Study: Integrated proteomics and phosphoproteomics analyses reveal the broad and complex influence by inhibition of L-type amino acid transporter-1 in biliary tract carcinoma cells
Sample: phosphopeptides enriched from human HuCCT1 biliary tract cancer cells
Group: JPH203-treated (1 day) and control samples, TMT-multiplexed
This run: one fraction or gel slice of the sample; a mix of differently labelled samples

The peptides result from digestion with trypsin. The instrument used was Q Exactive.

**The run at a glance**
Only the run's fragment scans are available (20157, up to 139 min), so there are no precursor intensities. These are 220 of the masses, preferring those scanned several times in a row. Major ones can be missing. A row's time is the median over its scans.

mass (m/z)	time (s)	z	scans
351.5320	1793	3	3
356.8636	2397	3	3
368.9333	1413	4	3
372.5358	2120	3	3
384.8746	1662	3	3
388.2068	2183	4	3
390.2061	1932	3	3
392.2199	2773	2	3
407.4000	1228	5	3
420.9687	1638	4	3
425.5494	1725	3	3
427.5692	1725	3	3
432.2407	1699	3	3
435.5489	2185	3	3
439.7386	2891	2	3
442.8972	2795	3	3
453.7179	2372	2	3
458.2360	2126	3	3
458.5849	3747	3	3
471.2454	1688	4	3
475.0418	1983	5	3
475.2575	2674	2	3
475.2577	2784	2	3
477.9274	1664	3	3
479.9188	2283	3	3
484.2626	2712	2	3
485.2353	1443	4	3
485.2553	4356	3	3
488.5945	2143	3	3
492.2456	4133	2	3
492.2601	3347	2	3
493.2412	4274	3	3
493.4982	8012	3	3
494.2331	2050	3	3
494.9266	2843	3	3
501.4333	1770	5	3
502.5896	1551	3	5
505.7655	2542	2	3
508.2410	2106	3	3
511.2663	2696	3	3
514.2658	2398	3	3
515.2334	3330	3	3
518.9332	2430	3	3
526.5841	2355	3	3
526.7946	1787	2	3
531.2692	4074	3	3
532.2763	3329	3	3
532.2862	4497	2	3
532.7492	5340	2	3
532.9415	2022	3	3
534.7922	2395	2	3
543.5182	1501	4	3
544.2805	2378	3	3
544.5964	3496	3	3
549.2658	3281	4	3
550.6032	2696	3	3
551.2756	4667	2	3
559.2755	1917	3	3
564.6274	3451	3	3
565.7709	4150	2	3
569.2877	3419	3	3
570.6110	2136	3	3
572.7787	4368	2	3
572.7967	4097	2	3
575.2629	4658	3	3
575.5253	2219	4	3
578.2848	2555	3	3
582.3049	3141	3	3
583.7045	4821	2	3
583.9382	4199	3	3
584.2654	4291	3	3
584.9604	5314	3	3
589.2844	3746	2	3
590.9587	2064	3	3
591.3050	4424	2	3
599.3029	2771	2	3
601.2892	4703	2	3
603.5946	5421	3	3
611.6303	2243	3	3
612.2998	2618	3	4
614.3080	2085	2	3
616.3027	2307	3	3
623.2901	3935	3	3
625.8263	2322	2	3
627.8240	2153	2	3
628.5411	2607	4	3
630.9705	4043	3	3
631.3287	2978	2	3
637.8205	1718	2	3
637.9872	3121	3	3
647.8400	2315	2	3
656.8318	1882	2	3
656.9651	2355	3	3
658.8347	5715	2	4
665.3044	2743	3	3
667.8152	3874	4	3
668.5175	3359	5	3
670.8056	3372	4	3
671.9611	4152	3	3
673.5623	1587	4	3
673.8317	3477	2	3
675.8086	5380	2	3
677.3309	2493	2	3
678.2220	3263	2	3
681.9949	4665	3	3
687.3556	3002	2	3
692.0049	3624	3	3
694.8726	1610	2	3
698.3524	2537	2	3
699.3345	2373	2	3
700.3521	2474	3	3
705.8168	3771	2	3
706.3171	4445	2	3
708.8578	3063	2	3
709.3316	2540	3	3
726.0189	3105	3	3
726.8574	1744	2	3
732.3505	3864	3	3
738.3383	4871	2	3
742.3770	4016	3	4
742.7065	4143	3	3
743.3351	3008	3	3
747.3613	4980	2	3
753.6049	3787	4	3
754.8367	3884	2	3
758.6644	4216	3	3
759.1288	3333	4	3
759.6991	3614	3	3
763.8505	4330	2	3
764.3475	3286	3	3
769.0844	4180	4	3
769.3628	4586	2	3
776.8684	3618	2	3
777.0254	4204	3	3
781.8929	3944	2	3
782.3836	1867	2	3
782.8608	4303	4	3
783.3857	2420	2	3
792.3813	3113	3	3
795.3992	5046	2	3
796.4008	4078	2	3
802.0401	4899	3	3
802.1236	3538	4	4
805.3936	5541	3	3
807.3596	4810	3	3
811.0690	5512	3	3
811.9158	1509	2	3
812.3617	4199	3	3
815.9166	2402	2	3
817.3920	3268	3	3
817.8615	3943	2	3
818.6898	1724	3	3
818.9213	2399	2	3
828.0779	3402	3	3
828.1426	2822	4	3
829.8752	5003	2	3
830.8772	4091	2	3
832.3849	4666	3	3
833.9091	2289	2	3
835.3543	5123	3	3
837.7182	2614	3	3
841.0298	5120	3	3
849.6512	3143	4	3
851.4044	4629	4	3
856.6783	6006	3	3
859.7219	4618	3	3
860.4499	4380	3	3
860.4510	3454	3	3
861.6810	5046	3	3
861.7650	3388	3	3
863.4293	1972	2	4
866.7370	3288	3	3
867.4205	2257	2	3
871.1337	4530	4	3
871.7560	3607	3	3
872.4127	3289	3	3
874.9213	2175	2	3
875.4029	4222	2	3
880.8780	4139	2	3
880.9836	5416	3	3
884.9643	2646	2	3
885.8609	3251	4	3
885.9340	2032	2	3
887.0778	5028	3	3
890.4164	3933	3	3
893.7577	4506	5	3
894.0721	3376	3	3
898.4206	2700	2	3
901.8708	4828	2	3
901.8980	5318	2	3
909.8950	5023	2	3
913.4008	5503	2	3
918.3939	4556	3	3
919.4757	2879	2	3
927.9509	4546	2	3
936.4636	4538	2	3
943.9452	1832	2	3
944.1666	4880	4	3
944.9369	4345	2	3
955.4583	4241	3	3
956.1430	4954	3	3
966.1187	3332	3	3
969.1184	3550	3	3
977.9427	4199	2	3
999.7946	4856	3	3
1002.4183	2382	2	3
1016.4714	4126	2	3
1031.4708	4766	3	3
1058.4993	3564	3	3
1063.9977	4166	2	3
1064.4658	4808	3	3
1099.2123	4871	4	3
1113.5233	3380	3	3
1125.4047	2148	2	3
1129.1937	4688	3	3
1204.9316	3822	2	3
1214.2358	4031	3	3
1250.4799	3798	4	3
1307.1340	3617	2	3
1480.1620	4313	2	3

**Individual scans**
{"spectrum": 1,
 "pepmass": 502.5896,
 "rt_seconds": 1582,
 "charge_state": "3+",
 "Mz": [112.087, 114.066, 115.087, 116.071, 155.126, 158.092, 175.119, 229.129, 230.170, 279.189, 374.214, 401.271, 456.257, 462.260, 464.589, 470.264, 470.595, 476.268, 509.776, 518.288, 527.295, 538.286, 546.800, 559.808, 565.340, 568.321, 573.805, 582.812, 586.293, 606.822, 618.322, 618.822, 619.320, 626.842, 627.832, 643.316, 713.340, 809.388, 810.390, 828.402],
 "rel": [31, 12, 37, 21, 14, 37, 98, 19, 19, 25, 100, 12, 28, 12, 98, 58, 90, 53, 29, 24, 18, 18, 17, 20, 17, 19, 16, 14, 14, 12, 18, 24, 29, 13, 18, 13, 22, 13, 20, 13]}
Rank 1: (tmt)-GRRPS(ph)GPDGAAR [90%]
Annotation:
  374.214 y(4)+
  175.119 y(1)+
  158.092 y(1)-NH3+
  112.087 Imm-R-NH3
  229.129 y(2)-NH3+
  230.170 cleaved tag
  586.293 y(6)+
  643.316 y(7)+
  809.388 y(9)-H3PO4+

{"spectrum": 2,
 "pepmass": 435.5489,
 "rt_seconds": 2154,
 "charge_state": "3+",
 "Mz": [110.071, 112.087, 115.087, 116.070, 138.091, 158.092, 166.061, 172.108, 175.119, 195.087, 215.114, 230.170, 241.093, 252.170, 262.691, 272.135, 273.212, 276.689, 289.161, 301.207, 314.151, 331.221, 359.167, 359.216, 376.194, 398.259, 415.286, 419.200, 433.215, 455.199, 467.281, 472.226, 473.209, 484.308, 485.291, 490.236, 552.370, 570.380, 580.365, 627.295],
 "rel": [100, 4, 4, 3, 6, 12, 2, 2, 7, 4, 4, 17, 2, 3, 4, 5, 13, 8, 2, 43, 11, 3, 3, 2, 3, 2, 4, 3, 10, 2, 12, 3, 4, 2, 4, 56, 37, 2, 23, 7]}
Rank 1: (tmt)-APS(ph)IHGGSGGR [99%]
Annotation:
  110.071 Imm-H
  490.236 y(6)+
  301.207 b(1)+
  580.365 b(4)-H3PO4+
  230.170 cleaved tag
  273.212 a(1)+
  467.281 b(3)-H3PO4+
  158.092 y(1)-NH3+
  314.151 y(7)++
  433.215 y(5)+
  627.295 y(7)+
  175.119 y(1)+
  272.135 y(3)-NH3+
  473.209 y(6)-NH3+
  112.087 Imm-R-NH3
  195.087 int HG
  215.114 y(2)-NH3+
  359.167 y(4)-NH3+
  472.226 y(6)-H2O+
  376.194 y(4)+
  359.216 b(5)-H3PO4++
  398.259 b(2)+
  289.161 y(3)+

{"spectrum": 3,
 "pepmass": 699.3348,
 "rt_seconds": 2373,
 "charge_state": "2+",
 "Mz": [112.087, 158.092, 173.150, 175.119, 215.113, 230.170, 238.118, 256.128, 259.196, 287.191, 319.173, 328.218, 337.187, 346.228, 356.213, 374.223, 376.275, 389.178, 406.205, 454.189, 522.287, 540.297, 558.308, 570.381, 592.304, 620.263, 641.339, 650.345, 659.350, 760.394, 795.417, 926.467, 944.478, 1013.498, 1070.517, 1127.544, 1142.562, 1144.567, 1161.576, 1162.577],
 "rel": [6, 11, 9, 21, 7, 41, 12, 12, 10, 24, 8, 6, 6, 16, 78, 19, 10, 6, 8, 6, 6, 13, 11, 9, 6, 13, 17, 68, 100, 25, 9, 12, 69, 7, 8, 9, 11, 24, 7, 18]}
Rank 1: (tmt)-GS(ph)PSPASVSSGR [99%]
Annotation:
  356.213 b(2)-H3PO4+
  944.478 y(10)+
  650.345 parent-H3PO4++
  230.170 cleaved tag
  760.394 y(8)+
  287.191 b(1)+
  175.119 y(1)+
  540.297 b(4)-H3PO4+
  620.263 b(4)-H2O+
  238.118 int SPA-H2O
  926.467 y(10)-H2O+
  256.128 int SPA
  158.092 y(1)-NH3+
  259.196 a(1)+
  795.417 b(7)-H3PO4+
  406.205 y(4)+
  319.173 y(3)+
  1013.498 y(11)-H3PO4+
  215.113 y(2)-NH3+
  112.087 Imm-R-NH3
  454.189 b(2)+
  592.304 y(6)+
  389.178 y(4)-NH3+

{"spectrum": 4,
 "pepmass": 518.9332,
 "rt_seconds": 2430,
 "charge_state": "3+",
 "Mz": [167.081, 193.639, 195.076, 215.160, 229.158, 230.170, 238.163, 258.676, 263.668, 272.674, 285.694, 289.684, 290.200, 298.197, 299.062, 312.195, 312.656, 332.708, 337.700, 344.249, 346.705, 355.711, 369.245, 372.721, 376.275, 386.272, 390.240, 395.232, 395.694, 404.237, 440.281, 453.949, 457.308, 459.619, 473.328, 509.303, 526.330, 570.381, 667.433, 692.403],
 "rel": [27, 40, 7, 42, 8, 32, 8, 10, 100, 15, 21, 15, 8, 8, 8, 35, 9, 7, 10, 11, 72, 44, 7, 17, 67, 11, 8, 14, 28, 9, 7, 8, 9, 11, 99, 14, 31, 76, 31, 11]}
Rank 1: (tmt)-RAS(ph)PS(ph)PPPK(tmt) [99%]
Annotation:
  263.668 b(3)-H3PO4++
  473.328 y(2)+
  570.381 y(3)+
  376.275 y(1)+
  193.639 b(1)++
  312.195 b(4)-H3PO4++
  230.170 cleaved tag
  667.433 y(4)+
  526.330 b(3)-H3PO4+
  395.694 b(5)-H3PO4++
  285.694 y(3)++
  386.272 b(1)+
  312.656 b(3)++
  457.308 b(2)+
  229.158 b(2)++
  440.281 b(2)-NH3+

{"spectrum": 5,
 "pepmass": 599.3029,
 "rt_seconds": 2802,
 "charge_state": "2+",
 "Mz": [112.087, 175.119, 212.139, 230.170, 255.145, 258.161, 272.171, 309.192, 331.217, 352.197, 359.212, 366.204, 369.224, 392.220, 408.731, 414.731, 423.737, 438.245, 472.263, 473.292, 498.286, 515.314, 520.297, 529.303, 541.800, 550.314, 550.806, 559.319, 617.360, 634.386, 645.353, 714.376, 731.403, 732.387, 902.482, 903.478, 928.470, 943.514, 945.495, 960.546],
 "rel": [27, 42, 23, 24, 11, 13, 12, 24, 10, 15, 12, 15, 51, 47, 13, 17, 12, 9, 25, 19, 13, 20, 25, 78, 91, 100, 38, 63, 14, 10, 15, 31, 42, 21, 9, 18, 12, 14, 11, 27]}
Rank 1: (tmt)-ERFS(ph)PPR [99%]
Annotation:
  550.314 parent-H3PO4++
  369.224 y(3)+
  731.403 b(4)-H3PO4+
  175.119 y(1)+
  112.087 Imm-R-NH3
  230.170 cleaved tag
  515.314 b(2)+
  414.731 b(5)-H3PO4++
  645.353 b(3)-NH3+
  366.204 b(4)-H3PO4++
  352.197 y(3)-NH3+
  498.286 b(2)-NH3+
  272.171 y(2)+
  359.212 b(1)+
  255.145 y(2)-NH3+
  634.386 a(3)+
  331.217 a(1)+
  438.245 y(4)-H3PO4+

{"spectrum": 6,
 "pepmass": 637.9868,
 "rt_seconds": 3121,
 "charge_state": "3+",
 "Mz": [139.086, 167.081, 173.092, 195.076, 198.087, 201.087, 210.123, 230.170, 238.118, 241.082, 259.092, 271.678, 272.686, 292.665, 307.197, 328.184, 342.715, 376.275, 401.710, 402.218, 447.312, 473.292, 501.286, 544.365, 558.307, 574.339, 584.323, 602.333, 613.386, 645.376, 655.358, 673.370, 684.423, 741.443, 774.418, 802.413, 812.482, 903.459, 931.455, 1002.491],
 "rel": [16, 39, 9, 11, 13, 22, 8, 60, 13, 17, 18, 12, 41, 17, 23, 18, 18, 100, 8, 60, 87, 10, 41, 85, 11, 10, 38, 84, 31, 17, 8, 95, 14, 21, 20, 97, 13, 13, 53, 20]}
Rank 1: (tmt)-GDVTAEEAAGAS(ph)PAK(tmt) [99%]
Annotation:
  376.275 y(1)+
  802.413 b(6)+
  673.370 b(5)+
  447.312 y(2)+
  544.365 y(3)+
  602.333 b(4)+
  230.170 cleaved tag
  402.218 b(2)+
  931.455 b(7)+
  501.286 b(3)+
  272.686 y(3)++
  584.323 b(4)-H2O+
  613.386 y(4)-H3PO4+
  307.197 y(4)-H3PO4++
  201.087 int AE
  741.443 y(6)-H3PO4+
  774.418 a(6)+
  1002.491 b(8)+
  259.092 int EE
  342.715 y(5)-H3PO4++
  645.376 a(5)+
  241.082 int EE-H2O
  684.423 y(5)-H3PO4+
  812.482 y(7)-H3PO4+
  903.459 a(7)+
  574.339 a(4)+
  473.292 a(3)+
  173.092 int TA
  655.358 b(5)-H2O+

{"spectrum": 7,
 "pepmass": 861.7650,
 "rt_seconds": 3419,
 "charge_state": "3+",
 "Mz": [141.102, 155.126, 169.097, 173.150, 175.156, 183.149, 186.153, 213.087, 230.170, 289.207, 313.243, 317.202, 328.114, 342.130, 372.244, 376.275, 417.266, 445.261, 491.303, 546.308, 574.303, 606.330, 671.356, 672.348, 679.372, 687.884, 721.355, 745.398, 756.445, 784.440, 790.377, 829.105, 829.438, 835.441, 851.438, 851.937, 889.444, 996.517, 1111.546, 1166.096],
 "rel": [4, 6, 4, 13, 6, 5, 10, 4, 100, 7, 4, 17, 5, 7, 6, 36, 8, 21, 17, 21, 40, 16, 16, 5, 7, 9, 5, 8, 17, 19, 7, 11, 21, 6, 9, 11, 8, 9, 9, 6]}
Rank 1: (tmt)-SQEPIPDDQK(tmt)VS(ph)DDDK(tmt) [99%]
Annotation:
  230.170 cleaved tag
  574.303 b(3)+
  376.275 y(1)+
  546.308 a(3)+
  445.261 b(2)+
  829.438 parent-H3PO4+++ M+1
  784.440 b(5)+
  491.303 y(2)+
  317.202 b(1)+
  756.445 a(5)+
  671.356 b(4)+
  606.330 y(3)+
  829.105 parent-H3PO4+++
  851.937 y(11)-H3PO4++ M+1
  996.517 b(7)+
  687.884 y(8)-H3PO4++
  851.438 y(11)-H3PO4++
  1111.546 b(8)+
  745.398 y(9)-H3PO4++
  889.444 y(6)-H3PO4+
  417.266 a(2)+
  790.377 y(5)-H3PO4+
  289.207 a(1)+
  721.355 y(4)+
  328.114 int PDD
  213.087 int PD

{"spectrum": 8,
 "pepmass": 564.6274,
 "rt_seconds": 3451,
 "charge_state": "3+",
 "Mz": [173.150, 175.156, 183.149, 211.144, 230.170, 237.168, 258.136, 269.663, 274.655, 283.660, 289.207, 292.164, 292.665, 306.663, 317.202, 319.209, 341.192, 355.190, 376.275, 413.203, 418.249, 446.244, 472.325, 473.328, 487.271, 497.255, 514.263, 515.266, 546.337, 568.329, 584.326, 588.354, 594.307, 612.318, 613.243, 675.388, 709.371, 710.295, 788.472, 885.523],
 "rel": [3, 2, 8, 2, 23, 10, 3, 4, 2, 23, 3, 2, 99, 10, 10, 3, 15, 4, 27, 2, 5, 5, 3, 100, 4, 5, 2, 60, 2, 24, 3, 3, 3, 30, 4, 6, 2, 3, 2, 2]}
Rank 1: (tmt)-SES(ph)PPPLSDPK(tmt) [99%]
Annotation:
  473.328 y(2)+
  515.266 b(3)-H3PO4+
  612.318 b(4)-H3PO4+
  376.275 y(1)+
  230.170 cleaved tag
  237.168 y(2)++
  317.202 b(1)+
  183.149 int PL-CO
  675.388 y(4)+
  446.244 b(2)+
  418.249 a(2)+
  613.243 b(3)+
  710.295 b(4)+
  289.207 a(1)+
  588.354 y(3)+
  292.164 int PPP
  709.371 b(5)-H3PO4+
  211.144 int PL
  885.523 y(6)+
  413.203 int PLSD
  788.472 y(5)+

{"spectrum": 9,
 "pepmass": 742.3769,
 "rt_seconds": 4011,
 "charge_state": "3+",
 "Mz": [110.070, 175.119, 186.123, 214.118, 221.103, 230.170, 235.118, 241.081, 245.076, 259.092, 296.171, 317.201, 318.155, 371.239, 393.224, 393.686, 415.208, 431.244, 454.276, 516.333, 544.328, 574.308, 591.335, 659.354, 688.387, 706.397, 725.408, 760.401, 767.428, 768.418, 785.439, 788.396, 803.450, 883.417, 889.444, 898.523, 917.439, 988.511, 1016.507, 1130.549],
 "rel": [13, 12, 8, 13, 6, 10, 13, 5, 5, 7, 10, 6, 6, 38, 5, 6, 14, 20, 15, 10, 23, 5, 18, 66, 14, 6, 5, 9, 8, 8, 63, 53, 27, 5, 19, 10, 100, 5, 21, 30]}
Rank 1: (tmt)-SNLDEEVNVIPPHT(ph)PVR [99%]
Annotation:
  917.439 b(6)+
  659.354 b(4)+
  785.439 y(7)-H3PO4+
  788.396 b(5)+
  371.239 y(3)+
  1130.549 b(8)+
  544.328 b(3)+
  1016.507 b(7)+
  431.244 b(2)+
  889.444 a(6)+
  591.335 y(5)-H3PO4+
  454.276 y(4)-H3PO4+
  688.387 y(6)-H3PO4+
  110.070 Imm-H
  214.118 int VN
  235.118 int PH
  175.119 y(1)+
  516.333 a(3)+
  230.170 cleaved tag
  296.171 y(5)-H3PO4++
  898.523 y(8)-H3PO4+
  760.401 a(5)+
  186.123 y(3)++
  259.092 int EE
  317.201 b(1)+
  393.686 y(6)++
  988.511 a(7)+
  393.224 y(7)-H3PO4++
  245.076 int DE
  883.417 y(7)+
  241.081 int EE-H2O

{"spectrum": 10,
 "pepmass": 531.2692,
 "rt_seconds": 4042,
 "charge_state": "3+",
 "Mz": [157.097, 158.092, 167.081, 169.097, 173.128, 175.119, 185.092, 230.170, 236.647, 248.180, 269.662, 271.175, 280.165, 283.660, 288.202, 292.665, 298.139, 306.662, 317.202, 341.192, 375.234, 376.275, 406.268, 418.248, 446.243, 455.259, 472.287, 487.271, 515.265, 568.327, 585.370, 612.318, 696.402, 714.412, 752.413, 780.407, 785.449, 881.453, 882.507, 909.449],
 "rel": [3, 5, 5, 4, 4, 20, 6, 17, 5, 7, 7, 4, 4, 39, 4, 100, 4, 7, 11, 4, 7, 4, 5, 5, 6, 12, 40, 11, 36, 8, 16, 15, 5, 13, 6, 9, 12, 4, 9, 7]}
Rank 1: (tmt)-SES(ph)PPAELPSLR [99%]
Annotation:
  472.287 y(4)+
  515.265 b(3)-H3PO4+
  175.119 y(1)+
  230.170 cleaved tag
  585.370 y(5)+
  612.318 b(4)-H3PO4+
  714.412 y(6)+
  785.449 y(7)+
  455.259 y(4)-NH3+
  317.202 b(1)+
  882.507 y(8)+
  780.407 b(6)-H3PO4+
  375.234 y(3)+
  909.449 b(7)-H3PO4+
  185.092 int PS
  446.243 b(2)+
  418.248 a(2)+
  158.092 y(1)-NH3+
  167.081 int PS-H2O
  696.402 y(6)-H2O+
  236.647 y(4)++
  288.202 y(2)+
  271.175 y(2)-NH3+
  169.097 int PA
  298.139 int PAE
  157.097 int PS-CO

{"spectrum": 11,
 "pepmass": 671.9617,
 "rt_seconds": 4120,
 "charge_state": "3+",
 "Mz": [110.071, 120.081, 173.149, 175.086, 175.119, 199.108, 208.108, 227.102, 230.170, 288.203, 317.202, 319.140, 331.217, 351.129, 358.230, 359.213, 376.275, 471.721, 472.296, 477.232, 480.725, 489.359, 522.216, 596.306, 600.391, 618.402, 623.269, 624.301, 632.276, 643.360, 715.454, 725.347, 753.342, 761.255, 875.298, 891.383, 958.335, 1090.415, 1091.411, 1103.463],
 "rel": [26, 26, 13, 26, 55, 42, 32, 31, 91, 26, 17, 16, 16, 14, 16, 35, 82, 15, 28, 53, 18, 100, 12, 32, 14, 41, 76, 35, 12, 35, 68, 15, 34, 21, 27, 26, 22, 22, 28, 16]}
Rank 1: (tmt)-SC(cam)FES(ph)S(ph)PDPELK(tmt) [99%]
Annotation:
  489.359 y(2)+
  230.170 cleaved tag
  376.275 y(1)+
  715.454 y(4)+
  477.232 b(2)+
  618.402 y(3)+
  624.301 b(3)+
  753.342 b(4)+
  596.306 a(3)+
  120.081 Imm-F
  317.202 b(1)+
  358.230 y(4)++
  725.347 a(4)+
  600.391 y(3)-H2O+

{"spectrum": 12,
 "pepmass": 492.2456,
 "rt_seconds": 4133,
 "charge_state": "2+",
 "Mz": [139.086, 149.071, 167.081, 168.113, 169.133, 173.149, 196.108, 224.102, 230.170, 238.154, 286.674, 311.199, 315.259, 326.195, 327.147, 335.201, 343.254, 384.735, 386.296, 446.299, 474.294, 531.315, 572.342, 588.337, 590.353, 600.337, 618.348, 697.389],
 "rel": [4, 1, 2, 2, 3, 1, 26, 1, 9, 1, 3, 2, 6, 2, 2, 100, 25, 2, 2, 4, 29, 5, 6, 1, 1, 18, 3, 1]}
Rank 1: (tmt)-LMGS(ph)PVA [99%]
Annotation:
  474.294 b(2)+
  343.254 b(1)+
  600.337 b(4)-H3PO4+
  230.170 cleaved tag
  315.259 a(1)+
  531.315 b(3)+
  446.299 a(2)+
  697.389 b(5)-H3PO4+

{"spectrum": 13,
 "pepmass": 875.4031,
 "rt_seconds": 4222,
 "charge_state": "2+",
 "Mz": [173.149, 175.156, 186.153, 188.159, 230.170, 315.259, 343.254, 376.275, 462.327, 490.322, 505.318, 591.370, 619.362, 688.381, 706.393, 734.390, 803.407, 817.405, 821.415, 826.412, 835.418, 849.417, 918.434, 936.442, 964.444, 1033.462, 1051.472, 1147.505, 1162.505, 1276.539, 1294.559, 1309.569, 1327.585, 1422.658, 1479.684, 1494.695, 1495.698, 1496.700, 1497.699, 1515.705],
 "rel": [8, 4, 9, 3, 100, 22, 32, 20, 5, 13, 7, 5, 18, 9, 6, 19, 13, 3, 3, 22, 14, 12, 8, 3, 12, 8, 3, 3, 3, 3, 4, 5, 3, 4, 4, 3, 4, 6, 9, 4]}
Rank 1: (tmt)-LFEDDDS(ph)NEK(tmt) [99%]
Annotation:
  230.170 cleaved tag
  343.254 b(1)+
  315.259 a(1)+
  826.412 parent-H3PO4++
  376.275 y(1)+
  734.390 b(4)+
  619.362 b(3)+
  803.407 y(5)-H3PO4+
  490.322 b(2)+
  964.444 b(6)+
  849.417 b(5)+
  688.381 y(4)-H3PO4+
  918.434 y(6)-H3PO4+
  1033.462 b(7)-H3PO4+
  505.318 y(2)+
  706.393 a(4)+
  1309.569 y(9)-H3PO4+
  462.327 a(2)+
  591.370 a(3)+
  1147.505 b(8)-H3PO4+
  1162.505 y(8)-H3PO4+
  1276.539 b(9)-H3PO4+

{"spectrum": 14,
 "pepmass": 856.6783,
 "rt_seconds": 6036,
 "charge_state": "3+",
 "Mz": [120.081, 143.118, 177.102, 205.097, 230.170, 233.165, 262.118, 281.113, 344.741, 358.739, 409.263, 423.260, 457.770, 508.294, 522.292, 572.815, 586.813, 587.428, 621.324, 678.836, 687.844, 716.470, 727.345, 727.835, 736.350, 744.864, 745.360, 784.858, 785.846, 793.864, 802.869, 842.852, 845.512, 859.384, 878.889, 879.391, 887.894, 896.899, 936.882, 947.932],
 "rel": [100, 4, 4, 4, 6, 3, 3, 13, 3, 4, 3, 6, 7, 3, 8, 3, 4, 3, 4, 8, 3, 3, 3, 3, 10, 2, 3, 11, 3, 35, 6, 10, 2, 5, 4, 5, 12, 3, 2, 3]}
Rank 1: (tmt)-K(tmt)EES(ph)EES(ph)DDDMGFGLFD [99%]
Annotation:
  120.081 Imm-F
  281.113 y(2)+
  842.852 b(10)-H3PO4++
  522.292 b(5)-H3PO4++
  457.770 b(4)-H3PO4++
  423.260 b(3)++
  230.170 cleaved tag
  177.102 int GF-CO
  586.813 b(6)-H3PO4++
  205.097 int GF
  358.739 b(2)++
  587.428 b(1)+
  262.118 int GFG
  716.470 b(2)+
  845.512 b(3)+
  936.882 b(12)-H3PO4++

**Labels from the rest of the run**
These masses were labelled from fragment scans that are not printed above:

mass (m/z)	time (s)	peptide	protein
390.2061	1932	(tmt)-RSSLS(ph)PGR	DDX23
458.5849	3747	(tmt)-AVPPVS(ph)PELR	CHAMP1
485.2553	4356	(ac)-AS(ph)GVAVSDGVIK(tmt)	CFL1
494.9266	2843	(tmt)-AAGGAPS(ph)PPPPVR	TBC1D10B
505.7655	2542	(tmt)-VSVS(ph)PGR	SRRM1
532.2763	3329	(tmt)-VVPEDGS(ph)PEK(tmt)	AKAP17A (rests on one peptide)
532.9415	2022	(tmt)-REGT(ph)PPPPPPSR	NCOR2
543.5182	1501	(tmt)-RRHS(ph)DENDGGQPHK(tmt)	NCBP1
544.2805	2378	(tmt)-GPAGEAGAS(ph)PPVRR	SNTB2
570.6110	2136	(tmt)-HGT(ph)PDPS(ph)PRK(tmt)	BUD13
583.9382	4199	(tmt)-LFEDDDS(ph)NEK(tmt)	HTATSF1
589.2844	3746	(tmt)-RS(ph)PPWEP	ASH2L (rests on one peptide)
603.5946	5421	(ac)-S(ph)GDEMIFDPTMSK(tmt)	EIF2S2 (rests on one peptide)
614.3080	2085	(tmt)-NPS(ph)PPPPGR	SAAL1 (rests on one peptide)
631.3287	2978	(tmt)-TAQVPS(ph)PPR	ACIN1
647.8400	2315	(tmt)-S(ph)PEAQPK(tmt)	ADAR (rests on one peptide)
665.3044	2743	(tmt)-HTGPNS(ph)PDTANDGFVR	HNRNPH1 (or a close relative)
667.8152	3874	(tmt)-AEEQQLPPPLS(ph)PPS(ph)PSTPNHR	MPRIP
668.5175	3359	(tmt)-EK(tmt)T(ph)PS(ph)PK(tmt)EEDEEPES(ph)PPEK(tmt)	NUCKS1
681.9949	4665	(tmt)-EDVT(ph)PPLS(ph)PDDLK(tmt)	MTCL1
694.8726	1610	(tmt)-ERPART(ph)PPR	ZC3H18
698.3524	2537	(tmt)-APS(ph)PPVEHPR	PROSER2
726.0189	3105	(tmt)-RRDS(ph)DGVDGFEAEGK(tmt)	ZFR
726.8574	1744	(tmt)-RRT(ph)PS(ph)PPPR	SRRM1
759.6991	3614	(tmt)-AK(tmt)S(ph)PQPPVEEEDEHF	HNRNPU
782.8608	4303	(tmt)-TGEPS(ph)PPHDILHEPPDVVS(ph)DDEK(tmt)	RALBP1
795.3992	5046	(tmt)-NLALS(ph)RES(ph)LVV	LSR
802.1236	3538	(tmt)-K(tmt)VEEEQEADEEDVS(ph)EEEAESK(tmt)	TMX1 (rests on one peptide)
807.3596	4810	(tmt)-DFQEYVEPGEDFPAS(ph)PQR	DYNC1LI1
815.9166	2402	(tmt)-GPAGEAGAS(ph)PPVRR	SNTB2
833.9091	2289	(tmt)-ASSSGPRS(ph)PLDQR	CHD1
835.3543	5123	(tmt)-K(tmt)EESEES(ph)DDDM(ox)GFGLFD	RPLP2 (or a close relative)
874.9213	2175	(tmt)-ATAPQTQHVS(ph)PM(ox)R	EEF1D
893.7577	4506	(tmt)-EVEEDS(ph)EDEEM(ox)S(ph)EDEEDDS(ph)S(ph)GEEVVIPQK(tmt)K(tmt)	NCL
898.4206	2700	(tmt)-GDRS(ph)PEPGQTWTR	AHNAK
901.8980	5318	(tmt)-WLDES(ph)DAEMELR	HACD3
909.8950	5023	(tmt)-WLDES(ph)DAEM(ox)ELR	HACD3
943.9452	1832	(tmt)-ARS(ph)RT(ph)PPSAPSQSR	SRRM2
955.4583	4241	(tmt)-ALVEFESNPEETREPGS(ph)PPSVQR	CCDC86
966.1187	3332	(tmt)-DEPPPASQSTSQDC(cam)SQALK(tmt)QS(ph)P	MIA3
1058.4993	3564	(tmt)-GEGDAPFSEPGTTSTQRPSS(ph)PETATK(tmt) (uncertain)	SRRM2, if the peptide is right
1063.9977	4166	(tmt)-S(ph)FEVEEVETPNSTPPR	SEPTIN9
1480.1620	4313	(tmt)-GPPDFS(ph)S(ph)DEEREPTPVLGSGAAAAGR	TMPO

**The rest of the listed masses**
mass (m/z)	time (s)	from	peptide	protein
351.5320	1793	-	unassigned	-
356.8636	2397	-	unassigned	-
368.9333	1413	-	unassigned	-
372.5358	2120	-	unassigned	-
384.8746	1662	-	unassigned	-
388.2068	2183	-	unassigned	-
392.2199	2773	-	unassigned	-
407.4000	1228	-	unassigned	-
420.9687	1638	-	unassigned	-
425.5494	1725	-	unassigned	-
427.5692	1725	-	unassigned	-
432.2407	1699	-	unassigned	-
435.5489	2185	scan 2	(tmt)-APS(ph)IHGGSGGR	KRT19 (or a close relative)
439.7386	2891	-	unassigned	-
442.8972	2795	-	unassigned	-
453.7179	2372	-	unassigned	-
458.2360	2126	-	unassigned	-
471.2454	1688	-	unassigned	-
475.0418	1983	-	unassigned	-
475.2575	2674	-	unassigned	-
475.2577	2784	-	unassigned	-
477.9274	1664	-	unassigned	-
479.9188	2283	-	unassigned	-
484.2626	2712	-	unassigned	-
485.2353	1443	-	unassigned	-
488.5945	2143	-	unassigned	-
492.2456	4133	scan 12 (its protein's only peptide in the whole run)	(tmt)-LMGS(ph)PVA	RSRC1 (rests on one peptide)
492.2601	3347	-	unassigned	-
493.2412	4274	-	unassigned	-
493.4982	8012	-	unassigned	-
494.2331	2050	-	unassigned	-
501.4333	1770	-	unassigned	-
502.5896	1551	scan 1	(tmt)-GRRPS(ph)GPDGAAR	PHC3
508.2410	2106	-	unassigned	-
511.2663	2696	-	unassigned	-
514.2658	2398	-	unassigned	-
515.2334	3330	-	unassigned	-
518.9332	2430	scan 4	(tmt)-RAS(ph)PS(ph)PPPK(tmt)	SRRM1
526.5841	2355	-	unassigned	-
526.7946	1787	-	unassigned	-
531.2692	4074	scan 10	(tmt)-SES(ph)PPAELPSLR	TRIP12
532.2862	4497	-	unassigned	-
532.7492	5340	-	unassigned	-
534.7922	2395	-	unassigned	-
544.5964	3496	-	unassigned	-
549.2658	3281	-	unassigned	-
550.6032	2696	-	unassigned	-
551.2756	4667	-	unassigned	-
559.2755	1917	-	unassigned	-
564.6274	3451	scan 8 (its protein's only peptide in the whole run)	(tmt)-SES(ph)PPPLSDPK(tmt)	BRD3 (rests on one peptide)
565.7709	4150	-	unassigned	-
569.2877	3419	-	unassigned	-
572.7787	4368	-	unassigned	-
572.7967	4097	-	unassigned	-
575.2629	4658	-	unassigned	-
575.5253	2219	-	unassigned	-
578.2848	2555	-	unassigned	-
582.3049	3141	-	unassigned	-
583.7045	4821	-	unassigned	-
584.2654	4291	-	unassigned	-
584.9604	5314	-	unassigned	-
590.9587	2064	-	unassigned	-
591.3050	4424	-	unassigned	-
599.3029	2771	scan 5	(tmt)-ERFS(ph)PPR	SRRT
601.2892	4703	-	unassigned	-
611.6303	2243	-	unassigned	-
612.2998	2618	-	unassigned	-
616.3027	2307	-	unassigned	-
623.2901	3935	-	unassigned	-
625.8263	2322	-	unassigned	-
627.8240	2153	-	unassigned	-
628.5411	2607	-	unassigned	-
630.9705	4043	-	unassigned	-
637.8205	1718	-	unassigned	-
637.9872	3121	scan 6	(tmt)-GDVTAEEAAGAS(ph)PAK(tmt)	MARCKSL1
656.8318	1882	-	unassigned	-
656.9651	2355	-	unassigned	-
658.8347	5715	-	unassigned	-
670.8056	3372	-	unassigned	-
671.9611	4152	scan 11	(tmt)-SC(cam)FES(ph)S(ph)PDPELK(tmt)	SRRM2
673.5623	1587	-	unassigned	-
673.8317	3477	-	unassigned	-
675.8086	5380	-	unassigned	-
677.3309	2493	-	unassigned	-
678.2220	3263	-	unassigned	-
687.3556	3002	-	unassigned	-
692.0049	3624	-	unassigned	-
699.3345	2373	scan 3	(tmt)-GS(ph)PSPASVSSGR	ARAF
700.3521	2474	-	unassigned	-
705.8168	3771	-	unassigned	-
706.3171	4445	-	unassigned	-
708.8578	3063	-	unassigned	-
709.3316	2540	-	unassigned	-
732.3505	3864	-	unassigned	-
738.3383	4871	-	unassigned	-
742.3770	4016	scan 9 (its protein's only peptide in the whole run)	(tmt)-SNLDEEVNVIPPHT(ph)PVR	RB1 (rests on one peptide)
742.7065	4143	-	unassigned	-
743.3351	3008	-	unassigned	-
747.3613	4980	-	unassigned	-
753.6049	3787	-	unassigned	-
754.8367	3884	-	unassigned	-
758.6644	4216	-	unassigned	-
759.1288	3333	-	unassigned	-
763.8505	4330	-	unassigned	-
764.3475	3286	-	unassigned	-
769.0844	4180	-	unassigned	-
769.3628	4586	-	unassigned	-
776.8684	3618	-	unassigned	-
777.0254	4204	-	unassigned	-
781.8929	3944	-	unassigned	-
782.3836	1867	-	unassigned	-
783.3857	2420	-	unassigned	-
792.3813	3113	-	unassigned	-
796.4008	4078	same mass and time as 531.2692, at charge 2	(tmt)-SES(ph)PPAELPSLR	TRIP12
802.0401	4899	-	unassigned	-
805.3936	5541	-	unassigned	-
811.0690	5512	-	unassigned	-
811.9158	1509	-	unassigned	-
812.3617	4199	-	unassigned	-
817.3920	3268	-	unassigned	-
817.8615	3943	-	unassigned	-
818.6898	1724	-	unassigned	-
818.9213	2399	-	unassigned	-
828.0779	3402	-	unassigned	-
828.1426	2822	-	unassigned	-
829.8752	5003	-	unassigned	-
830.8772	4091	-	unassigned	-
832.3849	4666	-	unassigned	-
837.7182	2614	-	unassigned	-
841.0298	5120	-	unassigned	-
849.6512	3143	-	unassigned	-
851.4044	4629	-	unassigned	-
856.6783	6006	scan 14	(tmt)-K(tmt)EES(ph)EES(ph)DDDMGFGLFD	RPLP2 (or a close relative)
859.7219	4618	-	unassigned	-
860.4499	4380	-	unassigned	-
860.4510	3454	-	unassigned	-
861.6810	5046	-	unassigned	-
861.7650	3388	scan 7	(tmt)-SQEPIPDDQK(tmt)VS(ph)DDDK(tmt)	MTDH
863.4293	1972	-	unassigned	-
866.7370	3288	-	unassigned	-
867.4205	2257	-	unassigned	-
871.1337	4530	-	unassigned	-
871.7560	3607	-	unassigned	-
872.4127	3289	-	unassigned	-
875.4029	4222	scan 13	(tmt)-LFEDDDS(ph)NEK(tmt)	HTATSF1
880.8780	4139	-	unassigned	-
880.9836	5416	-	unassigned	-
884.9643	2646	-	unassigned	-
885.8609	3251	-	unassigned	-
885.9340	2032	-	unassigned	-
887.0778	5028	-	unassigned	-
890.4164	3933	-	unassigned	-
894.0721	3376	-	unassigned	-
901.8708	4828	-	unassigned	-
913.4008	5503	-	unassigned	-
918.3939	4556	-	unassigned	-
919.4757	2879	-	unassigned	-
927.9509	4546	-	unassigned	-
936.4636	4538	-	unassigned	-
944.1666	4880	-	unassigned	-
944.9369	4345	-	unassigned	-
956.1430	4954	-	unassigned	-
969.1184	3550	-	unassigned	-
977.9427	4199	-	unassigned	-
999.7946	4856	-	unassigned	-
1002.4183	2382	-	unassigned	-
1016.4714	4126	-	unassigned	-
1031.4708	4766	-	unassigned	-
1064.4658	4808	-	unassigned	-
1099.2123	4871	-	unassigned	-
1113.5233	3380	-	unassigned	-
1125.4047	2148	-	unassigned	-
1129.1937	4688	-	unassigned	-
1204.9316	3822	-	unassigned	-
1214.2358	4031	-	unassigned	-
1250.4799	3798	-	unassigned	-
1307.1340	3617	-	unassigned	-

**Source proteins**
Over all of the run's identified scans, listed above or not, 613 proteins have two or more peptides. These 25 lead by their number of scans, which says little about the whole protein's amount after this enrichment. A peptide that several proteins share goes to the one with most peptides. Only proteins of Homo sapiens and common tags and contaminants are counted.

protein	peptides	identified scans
Serine/arginine repetitive matrix protein 2 (SRRM2, Q9UQ35)	82	273
Serine/arginine repetitive matrix protein 1 (SRRM1, Q8IYB3)	28	131
Cofilin-1 (CFL1, P23528)	2	121
RNA-binding motif protein, X chromosome (RBMX, P38159)	11	107
Bcl-2-associated transcription factor 1 (BCLAF1, Q9NYF8)	17	55
Histone H1.5 (H1-5, P16401)	2	53
Neuroblast differentiation-associated protein AHNAK (AHNAK, Q09666)	13	47
Lamina-associated polypeptide 2, isoforms beta/gamma (TMPO, P42167)	6	45
Nucleolin (NCL, P19338)	6	43
Prelamin-A/C (LMNA, P02545)	10	42
Nuclear ubiquitous casein and cyclin-dependent kinase substrate 1 (NUCKS1, Q9H1E3)	13	41
17S U2 SnRNP complex component HTATSF1 (HTATSF1, O43719)	13	41
Caveolin-1 (CAV1, Q03135)	2	39
Catenin delta-1 (CTNND1, O60716)	9	37
Elongation factor 1-delta (EEF1D, P29692)	7	36
Heterogeneous nuclear ribonucleoprotein U (HNRNPU, Q00839)	8	33
Thyroid hormone receptor-associated protein 3 (THRAP3, Q9Y2W1)	7	33
Transformer-2 protein homolog beta (TRA2B, P62995)	5	33
Heat shock protein HSP 90-alpha (HSP90AA1, P07900)	14	31
Heterogeneous nuclear ribonucleoprotein A1 (HNRNPA1, P09651) (or a close relative)	3	31
Large ribosomal subunit protein P2 (RPLP2, P05387) (or a close relative)	2	31
Zinc finger CCCH domain-containing protein 13 (ZC3H13, Q5T200)	17	30
High mobility group protein HMG-I/HMG-Y (HMGA1, P17096)	4	30
Proliferation marker protein Ki-67 (MKI67, P46013)	14	27
Ras GTPase-activating protein-binding protein 1 (G3BP1, Q13283)	3	26